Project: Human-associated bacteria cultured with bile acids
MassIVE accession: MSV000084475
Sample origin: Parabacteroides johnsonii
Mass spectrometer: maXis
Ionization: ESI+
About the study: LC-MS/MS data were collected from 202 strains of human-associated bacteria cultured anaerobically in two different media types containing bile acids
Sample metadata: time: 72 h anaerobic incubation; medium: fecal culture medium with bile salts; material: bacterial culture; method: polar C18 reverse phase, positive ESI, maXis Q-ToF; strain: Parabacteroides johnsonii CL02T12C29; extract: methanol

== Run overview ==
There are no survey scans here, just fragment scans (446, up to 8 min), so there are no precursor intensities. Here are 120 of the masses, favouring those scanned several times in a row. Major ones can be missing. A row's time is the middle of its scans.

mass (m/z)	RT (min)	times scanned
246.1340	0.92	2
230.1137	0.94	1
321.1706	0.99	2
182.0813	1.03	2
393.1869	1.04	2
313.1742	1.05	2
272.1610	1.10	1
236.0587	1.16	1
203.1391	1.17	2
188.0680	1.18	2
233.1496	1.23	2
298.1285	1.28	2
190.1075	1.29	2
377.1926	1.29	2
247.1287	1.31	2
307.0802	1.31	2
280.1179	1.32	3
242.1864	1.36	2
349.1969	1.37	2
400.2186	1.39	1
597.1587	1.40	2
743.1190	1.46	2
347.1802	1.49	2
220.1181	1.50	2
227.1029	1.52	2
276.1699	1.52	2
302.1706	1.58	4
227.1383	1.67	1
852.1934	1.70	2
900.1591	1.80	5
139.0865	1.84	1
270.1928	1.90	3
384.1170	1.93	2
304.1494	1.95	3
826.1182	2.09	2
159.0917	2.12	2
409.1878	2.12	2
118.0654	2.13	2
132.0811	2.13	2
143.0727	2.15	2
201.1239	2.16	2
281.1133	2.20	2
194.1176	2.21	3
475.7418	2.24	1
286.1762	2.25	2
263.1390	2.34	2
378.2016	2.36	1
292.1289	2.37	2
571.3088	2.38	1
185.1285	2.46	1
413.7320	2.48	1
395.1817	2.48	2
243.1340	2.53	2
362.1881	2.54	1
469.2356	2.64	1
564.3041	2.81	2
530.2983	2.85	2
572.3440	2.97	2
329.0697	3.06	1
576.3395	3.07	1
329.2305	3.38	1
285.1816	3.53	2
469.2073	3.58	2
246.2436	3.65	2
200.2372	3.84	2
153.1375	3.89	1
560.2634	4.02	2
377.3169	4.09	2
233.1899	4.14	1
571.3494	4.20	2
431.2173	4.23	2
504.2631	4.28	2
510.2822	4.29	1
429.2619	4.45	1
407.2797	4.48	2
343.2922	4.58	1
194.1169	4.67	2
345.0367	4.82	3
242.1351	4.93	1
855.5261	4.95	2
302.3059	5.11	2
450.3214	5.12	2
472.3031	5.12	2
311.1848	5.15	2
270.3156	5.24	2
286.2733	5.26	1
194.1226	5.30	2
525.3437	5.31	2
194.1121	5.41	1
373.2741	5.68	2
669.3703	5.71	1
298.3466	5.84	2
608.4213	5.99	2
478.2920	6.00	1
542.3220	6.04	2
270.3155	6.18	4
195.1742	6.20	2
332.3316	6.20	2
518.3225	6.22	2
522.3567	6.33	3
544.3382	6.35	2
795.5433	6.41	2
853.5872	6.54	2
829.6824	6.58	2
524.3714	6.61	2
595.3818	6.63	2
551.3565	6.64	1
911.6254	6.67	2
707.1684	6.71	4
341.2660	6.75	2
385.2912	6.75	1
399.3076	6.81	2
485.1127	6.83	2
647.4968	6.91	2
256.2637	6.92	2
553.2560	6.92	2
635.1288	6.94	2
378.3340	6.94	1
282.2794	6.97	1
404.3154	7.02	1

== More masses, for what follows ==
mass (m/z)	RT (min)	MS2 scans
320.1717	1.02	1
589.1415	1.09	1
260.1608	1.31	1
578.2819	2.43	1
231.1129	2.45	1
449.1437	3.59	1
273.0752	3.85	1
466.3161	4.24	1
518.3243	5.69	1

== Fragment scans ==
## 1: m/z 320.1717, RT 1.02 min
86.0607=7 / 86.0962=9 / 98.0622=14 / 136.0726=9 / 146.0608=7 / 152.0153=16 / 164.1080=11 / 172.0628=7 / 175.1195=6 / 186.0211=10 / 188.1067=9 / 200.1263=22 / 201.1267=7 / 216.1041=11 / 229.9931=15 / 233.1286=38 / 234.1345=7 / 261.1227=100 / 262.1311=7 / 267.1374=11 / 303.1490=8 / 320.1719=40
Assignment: [M+H]+ of C15H21N5O3; a weak lead is N=C(N)NCCCC1NC(=O)C(Cc2ccc(O)cc2)NC1=O or something close to it. Confidence 0.60.

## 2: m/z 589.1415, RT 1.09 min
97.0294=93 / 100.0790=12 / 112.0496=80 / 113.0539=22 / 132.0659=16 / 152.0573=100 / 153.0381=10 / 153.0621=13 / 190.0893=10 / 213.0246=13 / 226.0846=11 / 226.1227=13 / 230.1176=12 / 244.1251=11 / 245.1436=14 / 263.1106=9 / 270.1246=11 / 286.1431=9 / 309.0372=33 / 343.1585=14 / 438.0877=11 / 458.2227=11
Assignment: [M+H]+ of C19H25N8O12P; a weak lead is Nc1ccn(C2OC(COP(=O)(O)OC3C(O)C(CO)OC3n3cnc4c(=O)[nH]c(N)nc43)C(O)C2O)c(=O)n1 or something close to it. Confidence 0.50.

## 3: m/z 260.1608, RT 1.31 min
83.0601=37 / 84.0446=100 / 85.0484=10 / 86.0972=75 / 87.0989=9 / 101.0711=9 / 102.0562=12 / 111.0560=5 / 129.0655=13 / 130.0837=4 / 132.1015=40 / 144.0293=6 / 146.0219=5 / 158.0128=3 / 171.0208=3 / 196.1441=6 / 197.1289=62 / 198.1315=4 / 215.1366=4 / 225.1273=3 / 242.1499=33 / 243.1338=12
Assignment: [M+H]+ of C11H21N3O4; a weak lead is Gln-Leu, CC(C)CC(NC(=O)C(N)CCC(N)=O)C(=O)O or something close to it. Confidence 0.53.

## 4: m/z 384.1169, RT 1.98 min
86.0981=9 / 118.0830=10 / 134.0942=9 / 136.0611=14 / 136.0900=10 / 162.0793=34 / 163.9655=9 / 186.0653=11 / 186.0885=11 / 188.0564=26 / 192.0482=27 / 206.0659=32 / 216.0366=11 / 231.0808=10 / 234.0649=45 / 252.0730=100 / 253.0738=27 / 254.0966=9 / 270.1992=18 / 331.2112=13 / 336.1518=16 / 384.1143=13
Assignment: [M+H]+ of C14H17N5O8; a weak lead is S-N6-succinyladenosine, O=C(O)CC(Nc1ncnc2c1ncn2C1OC(CO)C(O)C1O)C(=O)O or something close to it. A better scan would help confirm this. Confidence 0.60.
Ranked candidates for C14H17N5O8 [M+H]+: S-N6-succinyladenosine, O=C(O)CC(Nc1ncnc2c1ncn2C1OC(CO)C(O)C1O)C(=O)O (42%); not listed (58%)

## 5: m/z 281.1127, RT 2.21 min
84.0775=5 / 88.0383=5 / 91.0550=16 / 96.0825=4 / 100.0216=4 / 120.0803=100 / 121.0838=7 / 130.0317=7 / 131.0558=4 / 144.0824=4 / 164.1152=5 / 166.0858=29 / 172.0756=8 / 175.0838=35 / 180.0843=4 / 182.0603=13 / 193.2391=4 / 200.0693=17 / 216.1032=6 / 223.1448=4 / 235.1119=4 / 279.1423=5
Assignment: [M+H]+ of C13H16N2O5: Asp-Phe, NC(CC(=O)O)C(=O)NC(Cc1ccccc1)C(=O)O, or an isomer much like it. Confidence 0.93.

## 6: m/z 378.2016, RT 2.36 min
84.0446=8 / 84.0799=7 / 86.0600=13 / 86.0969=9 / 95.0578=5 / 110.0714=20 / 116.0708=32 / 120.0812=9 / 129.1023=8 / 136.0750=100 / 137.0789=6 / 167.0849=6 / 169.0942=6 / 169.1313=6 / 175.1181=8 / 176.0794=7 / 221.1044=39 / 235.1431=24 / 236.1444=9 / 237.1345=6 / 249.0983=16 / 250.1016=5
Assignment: [M+H]+ of C19H27N3O5; a weak lead is Tyr-Val-Pro, CC(C)C(NC(=O)C(N)Cc1ccc(O)cc1)C(=O)N1CCCC1C(=O)O or something close to it. Confidence 0.50.

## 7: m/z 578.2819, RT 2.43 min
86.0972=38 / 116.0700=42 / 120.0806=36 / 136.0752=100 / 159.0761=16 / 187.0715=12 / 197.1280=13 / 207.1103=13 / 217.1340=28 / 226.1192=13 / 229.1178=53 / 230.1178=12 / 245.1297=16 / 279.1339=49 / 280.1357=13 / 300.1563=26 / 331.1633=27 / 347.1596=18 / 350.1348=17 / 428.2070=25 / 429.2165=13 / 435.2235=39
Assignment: [M+H]+ of C27H39N5O9; a weak lead is CC(C)CC(NC(=O)C(CC(=O)O)NC(=O)C(N)Cc1ccc(O)cc1)C(=O)NC(C)C(=O)N1CCCC1C(=O)O or something close to it. Confidence 0.51.

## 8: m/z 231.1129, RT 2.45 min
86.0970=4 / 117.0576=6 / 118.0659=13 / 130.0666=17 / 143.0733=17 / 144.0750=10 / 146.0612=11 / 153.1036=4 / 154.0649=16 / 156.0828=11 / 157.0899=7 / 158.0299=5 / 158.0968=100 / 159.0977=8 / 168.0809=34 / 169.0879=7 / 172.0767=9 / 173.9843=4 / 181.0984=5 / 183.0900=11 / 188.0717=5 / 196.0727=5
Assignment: Likely Tetrahydroharman-3-carboxylic acid, CC1NC(C(=O)O)Cc2c1[nH]c1ccccc21 (C13H14N2O2, [M+H]+). Confidence 0.71. Class: Harmala alkaloids.
Ranked candidates for C13H14N2O2 [M+H]+: Tetrahydroharman-3-carboxylic acid, CC1NC(C(=O)O)Cc2c1[nH]c1ccccc21 (71%); CC1c2c([nH]c3ccccc23)CNC1C(=O)O (4%); not listed (25%)

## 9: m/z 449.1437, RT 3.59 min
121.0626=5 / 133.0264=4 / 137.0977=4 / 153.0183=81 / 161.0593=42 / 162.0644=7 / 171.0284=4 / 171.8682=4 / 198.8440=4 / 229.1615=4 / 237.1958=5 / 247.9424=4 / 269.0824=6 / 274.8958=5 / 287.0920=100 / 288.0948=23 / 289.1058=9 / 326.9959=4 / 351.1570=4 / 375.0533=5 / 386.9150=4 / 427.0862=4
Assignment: Likely Isosakuranin, COc1ccc(C2CC(=O)c3c(O)cc(OC4OC(CO)C(O)C(O)C4O)cc3O2)cc1 or a close isomer (C22H24O10, [M+H]+). Confidence 0.76.
Ranked candidates for C22H24O10 [M+H]+: Isosakuranin, COc1ccc(C2CC(=O)c3c(O)cc(OC4OC(CO)C(O)C(O)C4O)cc3O2)cc1 (24%); not listed (76%)

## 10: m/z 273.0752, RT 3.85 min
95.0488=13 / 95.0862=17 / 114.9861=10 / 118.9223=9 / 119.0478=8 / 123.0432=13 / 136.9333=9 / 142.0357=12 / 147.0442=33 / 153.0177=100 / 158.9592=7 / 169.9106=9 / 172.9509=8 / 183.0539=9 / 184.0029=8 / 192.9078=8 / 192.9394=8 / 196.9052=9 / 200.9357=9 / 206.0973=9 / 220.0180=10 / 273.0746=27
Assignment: [M+H]+ of C15H12O5; a weak lead is naringenin, O=C1CC(c2ccc(O)cc2)Oc2cc(O)cc(O)c21 or something close to it. Confidence 0.58.
Ranked candidates for C15H12O5 [M+H]+: naringenin, O=C1CC(c2ccc(O)cc2)Oc2cc(O)cc(O)c21 (12%); Naringenin chalcone, O=C(C=Cc1ccc(O)cc1)c1c(O)cc(O)cc1O (10%); 5,7,3'-Trihydroxyflavanone, O=C1CC(c2cccc(O)c2)Oc2cc(O)cc(O)c21 (5%); not listed (73%)

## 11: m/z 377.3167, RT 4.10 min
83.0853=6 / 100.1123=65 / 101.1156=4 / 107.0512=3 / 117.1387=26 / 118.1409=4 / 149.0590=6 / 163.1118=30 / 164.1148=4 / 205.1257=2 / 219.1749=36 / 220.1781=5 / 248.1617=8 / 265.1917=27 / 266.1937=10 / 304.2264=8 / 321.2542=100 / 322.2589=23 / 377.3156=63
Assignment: Likely CC(C)(C)c1cc(CCC(=O)NCCCCCCN)cc(C(C)(C)C)c1O (C23H40N2O2, [M+H]+). Confidence 0.78.
Ranked candidates for C23H40N2O2 [M+H]+: CC(C)(C)c1cc(CCC(=O)NCCCCCCN)cc(C(C)(C)C)c1O (78%); not listed (22%)

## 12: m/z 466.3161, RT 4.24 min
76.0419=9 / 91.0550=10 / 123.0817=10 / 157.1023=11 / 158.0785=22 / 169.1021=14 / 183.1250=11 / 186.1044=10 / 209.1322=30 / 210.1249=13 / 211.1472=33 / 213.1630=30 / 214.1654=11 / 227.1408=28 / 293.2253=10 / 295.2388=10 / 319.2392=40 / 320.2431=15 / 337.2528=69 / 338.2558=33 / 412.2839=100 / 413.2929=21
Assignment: Likely glycocholic acid, CC(CCC(=O)NCC(=O)O)C1CCC2C3C(O)CC4CC(O)CCC4(C)C3CC(O)C12C or a close isomer (C26H43NO6, [M+H]+). Confidence 0.89.
Ranked candidates for C26H43NO6 [M+H]+: glycocholic acid, CC(CCC(=O)NCC(=O)O)C1CCC2C3C(O)CC4CC(O)CCC4(C)C3CC(O)C12C (11%); CC(CCC(=O)NCC(=O)O)C1CCC2C3(O)CCC4CC(O)CCC4(C)C3CC(O)C12C (8%); CC(CCC(=O)NCC(=O)O)C1CCC2C3CC(O)C4C(O)CCCC4(C)C3CC(O)C12C (6%); glycohyocholic acid, CC(CCC(=O)NCC(=O)O)C1CCC2C3C(O)C(O)C4CC(O)CCC4(C)C3CCC12C (6%); CC(CCC(=O)NCC(=O)O)C1CCC2C3CC(O)C4CC(O)CCC4(C)C3CC(O)C12C (4%); not listed (65%)

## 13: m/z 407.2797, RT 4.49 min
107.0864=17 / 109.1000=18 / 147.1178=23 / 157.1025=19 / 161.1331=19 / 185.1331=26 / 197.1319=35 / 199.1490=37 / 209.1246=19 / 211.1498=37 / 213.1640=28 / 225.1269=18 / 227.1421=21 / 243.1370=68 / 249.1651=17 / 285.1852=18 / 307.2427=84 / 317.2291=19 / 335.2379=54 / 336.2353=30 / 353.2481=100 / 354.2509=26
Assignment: Likely 3-alpha-7-beta-12-keto, CC(CCC(=O)O)C1CCC2C3C(O)CC4CC(O)CCC4(C)C3CC(=O)C12C (C24H38O5, [M+H]+). Confidence 0.77.
Ranked candidates for C24H38O5 [M+H]+: 3-alpha-7-beta-12-keto, CC(CCC(=O)O)C1CCC2C3C(O)CC4CC(O)CCC4(C)C3CC(=O)C12C (77%); CC(CCC(=O)O)C1CC(=O)C2C3CCC4CC(O)CCC4(C)C3CC(O)C12C (3%); not listed (20%)

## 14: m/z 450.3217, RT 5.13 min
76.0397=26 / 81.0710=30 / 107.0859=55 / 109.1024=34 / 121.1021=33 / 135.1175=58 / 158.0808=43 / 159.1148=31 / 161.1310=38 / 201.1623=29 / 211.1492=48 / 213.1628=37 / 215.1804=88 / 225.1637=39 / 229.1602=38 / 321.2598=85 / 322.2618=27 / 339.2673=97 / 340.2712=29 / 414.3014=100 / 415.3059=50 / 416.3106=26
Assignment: Likely Glycoursodeoxycholic acid, CC(CCC(=O)NCC(=O)O)C1CCC2C3C(O)CC4CC(O)CCC4(C)C3CCC12C (C26H43NO5, [M+H]+).

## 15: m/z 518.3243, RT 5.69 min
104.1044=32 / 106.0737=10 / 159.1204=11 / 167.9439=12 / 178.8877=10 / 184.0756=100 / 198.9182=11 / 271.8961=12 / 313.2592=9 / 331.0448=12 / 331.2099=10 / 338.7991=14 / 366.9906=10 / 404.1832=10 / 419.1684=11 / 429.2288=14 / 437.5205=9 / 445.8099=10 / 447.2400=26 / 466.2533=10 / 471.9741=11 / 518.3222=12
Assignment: A weak lead: LPC 18:3, C26H48NO7P, [M+H]+.

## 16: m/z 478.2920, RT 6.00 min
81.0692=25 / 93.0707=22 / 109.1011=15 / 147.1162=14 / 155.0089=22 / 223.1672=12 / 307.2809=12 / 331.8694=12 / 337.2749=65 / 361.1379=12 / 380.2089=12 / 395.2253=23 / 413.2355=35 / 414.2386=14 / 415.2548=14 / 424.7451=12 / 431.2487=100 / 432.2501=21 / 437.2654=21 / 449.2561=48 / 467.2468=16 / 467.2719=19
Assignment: Lipid: LPE 18:2 (C23H44NO7P, [M+H]+). The chain is known only by its carbons and double bonds.

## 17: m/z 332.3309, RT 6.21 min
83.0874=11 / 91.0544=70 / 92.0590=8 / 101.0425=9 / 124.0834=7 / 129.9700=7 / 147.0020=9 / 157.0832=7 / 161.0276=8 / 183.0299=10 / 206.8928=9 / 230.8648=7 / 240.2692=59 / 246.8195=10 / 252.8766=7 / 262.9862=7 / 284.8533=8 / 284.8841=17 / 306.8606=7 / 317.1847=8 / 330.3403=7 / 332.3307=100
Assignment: [M]+ of C23H42N; a weak lead is Benzyl-dimethyl-tetradecylammonium, CCCCCCCCCCCCCC[N+](C)(C)Cc1ccccc1 or something close to it. Confidence 0.58.

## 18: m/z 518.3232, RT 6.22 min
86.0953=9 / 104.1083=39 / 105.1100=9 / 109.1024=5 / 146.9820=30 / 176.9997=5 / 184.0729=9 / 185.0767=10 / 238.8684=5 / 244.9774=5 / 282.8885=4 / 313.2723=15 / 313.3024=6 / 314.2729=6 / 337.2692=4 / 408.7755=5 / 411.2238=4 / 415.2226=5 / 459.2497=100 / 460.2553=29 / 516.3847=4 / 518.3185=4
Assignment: [M+Na]+ of LPC 16:0, C24H50NO7P. Confidence 0.93.

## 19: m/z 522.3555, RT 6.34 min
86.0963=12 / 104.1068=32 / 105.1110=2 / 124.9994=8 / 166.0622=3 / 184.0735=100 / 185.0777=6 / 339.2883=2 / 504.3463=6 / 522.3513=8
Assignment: lysophosphatidylcholine; LPC 18:1; C26H52NO7P; [M+H]+.

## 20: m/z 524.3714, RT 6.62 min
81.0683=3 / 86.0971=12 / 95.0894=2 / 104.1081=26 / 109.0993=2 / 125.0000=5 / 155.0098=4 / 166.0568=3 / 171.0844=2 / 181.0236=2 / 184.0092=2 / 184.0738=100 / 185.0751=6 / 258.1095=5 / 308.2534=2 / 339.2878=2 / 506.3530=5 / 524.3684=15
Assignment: [M+H]+ of LPC 18:0, C26H54NO7P (rule-based lipid annotation).

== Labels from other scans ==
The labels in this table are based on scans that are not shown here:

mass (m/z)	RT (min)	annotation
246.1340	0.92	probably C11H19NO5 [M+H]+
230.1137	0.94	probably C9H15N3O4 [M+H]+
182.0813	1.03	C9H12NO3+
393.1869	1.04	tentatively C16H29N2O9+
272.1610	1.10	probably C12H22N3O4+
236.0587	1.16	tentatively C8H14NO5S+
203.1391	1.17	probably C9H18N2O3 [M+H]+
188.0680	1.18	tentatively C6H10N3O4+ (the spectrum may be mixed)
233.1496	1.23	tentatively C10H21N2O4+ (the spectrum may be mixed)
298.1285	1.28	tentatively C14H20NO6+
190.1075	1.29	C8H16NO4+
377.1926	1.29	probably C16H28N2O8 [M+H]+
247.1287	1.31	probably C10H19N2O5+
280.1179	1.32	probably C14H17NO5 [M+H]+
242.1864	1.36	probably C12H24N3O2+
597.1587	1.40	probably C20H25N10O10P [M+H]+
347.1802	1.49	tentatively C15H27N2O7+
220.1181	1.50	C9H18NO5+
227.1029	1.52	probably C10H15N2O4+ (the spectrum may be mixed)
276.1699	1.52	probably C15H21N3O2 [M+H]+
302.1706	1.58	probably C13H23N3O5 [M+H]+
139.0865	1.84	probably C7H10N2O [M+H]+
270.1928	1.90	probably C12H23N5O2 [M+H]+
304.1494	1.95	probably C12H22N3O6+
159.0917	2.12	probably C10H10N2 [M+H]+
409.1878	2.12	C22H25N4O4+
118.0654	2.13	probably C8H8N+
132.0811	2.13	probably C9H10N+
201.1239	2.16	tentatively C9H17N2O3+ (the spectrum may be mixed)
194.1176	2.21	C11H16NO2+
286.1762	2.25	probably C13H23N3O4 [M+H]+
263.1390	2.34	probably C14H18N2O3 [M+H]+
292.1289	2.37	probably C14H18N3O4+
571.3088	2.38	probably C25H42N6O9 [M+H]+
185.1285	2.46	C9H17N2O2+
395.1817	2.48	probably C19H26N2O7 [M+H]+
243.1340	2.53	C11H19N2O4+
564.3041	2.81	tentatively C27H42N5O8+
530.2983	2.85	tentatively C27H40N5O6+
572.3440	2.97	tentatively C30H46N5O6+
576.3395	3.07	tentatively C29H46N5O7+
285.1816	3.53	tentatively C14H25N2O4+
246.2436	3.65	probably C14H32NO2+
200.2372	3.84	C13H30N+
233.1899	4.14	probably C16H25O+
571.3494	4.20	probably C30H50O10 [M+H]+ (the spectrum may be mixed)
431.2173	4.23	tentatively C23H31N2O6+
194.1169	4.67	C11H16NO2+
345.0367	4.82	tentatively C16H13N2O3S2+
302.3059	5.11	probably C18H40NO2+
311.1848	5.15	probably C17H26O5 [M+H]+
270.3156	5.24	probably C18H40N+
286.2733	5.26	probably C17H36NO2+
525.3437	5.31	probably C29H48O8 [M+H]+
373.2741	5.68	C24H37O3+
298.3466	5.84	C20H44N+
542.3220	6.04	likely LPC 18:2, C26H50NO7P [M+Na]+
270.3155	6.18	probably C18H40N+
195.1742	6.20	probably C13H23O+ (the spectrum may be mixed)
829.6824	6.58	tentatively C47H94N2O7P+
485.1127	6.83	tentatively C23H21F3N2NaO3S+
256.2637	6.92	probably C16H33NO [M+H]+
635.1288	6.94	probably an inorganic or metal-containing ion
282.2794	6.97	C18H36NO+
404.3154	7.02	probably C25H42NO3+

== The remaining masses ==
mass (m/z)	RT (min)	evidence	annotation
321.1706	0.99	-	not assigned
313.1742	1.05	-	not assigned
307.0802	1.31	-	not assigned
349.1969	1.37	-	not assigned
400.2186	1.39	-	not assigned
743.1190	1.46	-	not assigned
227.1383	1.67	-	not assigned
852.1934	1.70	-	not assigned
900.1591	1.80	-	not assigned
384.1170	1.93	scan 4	tentatively S-N6-succinyladenosine or an isomer, C14H17N5O8 [M+H]+
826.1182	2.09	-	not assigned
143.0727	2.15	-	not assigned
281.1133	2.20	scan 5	Asp-Phe or an isomer, C13H16N2O5 [M+H]+
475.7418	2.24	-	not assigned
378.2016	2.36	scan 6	tentatively Tyr-Val-Pro or an isomer, C19H27N3O5 [M+H]+
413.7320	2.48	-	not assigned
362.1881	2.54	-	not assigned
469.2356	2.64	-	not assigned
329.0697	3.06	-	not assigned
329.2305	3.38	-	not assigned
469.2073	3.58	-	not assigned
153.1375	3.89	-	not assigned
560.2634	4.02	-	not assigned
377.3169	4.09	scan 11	likely CC(C)(C)c1cc(CCC(=O)NCCCCCCN)cc(C(C)(C)C)c1O, C23H40N2O2 [M+H]+, usually a lab contaminant
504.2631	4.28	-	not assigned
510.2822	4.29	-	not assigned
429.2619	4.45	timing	probably [M+Na]+ of the molecule that gives 407.2797 (likely 3-alpha-7-beta-12-keto)
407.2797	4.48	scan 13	likely 3-alpha-7-beta-12-keto, C24H38O5 [M+H]+
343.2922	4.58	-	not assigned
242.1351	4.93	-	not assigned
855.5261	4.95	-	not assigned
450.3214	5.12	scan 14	likely Glycoursodeoxycholic acid, C26H43NO5 [M+H]+
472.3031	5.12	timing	probably [M+Na]+ of the molecule that gives 450.3214 (likely Glycoursodeoxycholic acid)
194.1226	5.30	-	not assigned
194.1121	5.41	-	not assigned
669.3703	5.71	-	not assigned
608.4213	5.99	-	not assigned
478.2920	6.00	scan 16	LPE 18:2, C23H44NO7P [M+H]+
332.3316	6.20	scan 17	tentatively Benzyl-dimethyl-tetradecylammonium or an isomer, C23H42N [M]+, usually a lab contaminant
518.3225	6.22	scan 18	LPC 16:0, C24H50NO7P [M+Na]+
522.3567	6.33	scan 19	LPC 18:1, C26H52NO7P [M+H]+
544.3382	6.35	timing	probably [M+Na]+ of the molecule that gives 522.3567 (LPC 18:1)
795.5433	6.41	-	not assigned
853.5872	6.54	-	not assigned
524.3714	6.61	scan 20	LPC 18:0, C26H54NO7P [M+H]+
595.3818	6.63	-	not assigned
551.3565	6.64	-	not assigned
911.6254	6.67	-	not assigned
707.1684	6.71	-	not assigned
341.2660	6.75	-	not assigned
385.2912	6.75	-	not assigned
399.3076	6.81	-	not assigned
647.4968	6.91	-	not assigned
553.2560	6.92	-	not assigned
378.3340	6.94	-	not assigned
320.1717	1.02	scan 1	tentatively N=C(N)NCCCC1NC(=O)C(Cc2ccc(O)cc2)NC1=O or an isomer, C15H21N5O3 [M+H]+
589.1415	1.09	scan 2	tentatively Nc1ccn(C2OC(COP(=O)(O)OC3C(O)C(CO)OC3n3cnc4c(=O)[nH]c(N)nc43)C(O)C2O)c(=O)n1 or an isomer, C19H25N8O12P [M+H]+
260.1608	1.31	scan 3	tentatively Gln-Leu or an isomer, C11H21N3O4 [M+H]+
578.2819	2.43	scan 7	tentatively CC(C)CC(NC(=O)C(CC(=O)O)NC(=O)C(N)Cc1ccc(O)cc1)C(=O)NC(C)C(=O)N1CCCC1C(=O)O or an isomer, C27H39N5O9 [M+H]+
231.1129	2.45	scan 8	likely Tetrahydroharman-3-carboxylic acid, C13H14N2O2 [M+H]+
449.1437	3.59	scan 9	likely Isosakuranin or an isomer, C22H24O10 [M+H]+
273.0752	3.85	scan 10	tentatively naringenin or an isomer, C15H12O5 [M+H]+
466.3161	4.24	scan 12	likely glycocholic acid or an isomer, C26H43NO6 [M+H]+
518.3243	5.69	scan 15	tentatively LPC 18:3, C26H48NO7P [M+H]+

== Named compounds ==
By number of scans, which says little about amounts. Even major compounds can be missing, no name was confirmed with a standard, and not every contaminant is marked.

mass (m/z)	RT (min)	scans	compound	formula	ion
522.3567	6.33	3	LPC 18:1	C26H52NO7P	[M+H]+
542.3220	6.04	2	likely LPC 18:2	C26H50NO7P	[M+Na]+
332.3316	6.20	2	tentatively Benzyl-dimethyl-tetradecylammonium or an isomer, usually a lab contaminant	C23H42N	[M]+
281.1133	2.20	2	Asp-Phe or an isomer	C13H16N2O5	[M+H]+
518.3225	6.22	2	LPC 16:0	C24H50NO7P	[M+Na]+
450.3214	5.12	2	likely Glycoursodeoxycholic acid	C26H43NO5	[M+H]+
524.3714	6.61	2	LPC 18:0	C26H54NO7P	[M+H]+
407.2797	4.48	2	likely 3-alpha-7-beta-12-keto	C24H38O5	[M+H]+
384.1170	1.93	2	tentatively S-N6-succinyladenosine or an isomer	C14H17N5O8	[M+H]+
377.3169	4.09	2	likely CC(C)(C)c1cc(CCC(=O)NCCCCCCN)cc(C(C)(C)C)c1O, usually a lab contaminant	C23H40N2O2	[M+H]+
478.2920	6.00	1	LPE 18:2	C23H44NO7P	[M+H]+
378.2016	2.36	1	tentatively Tyr-Val-Pro or an isomer	C19H27N3O5	[M+H]+
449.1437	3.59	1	likely Isosakuranin or an isomer	C22H24O10	[M+H]+
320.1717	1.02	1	tentatively N=C(N)NCCCC1NC(=O)C(Cc2ccc(O)cc2)NC1=O or an isomer	C15H21N5O3	[M+H]+
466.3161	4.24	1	likely glycocholic acid or an isomer	C26H43NO6	[M+H]+
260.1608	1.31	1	tentatively Gln-Leu or an isomer	C11H21N3O4	[M+H]+
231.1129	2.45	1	likely Tetrahydroharman-3-carboxylic acid	C13H14N2O2	[M+H]+
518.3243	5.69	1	tentatively LPC 18:3	C26H48NO7P	[M+H]+
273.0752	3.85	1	tentatively naringenin or an isomer	C15H12O5	[M+H]+
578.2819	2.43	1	tentatively CC(C)CC(NC(=O)C(CC(=O)O)NC(=O)C(N)Cc1ccc(O)cc1)C(=O)NC(C)C(=O)N1CCCC1C(=O)O or an isomer	C27H39N5O9	[M+H]+
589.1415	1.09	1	tentatively Nc1ccn(C2OC(COP(=O)(O)OC3C(O)C(CO)OC3n3cnc4c(=O)[nH]c(N)nc43)C(O)C2O)c(=O)n1 or an isomer	C19H25N8O12P	[M+H]+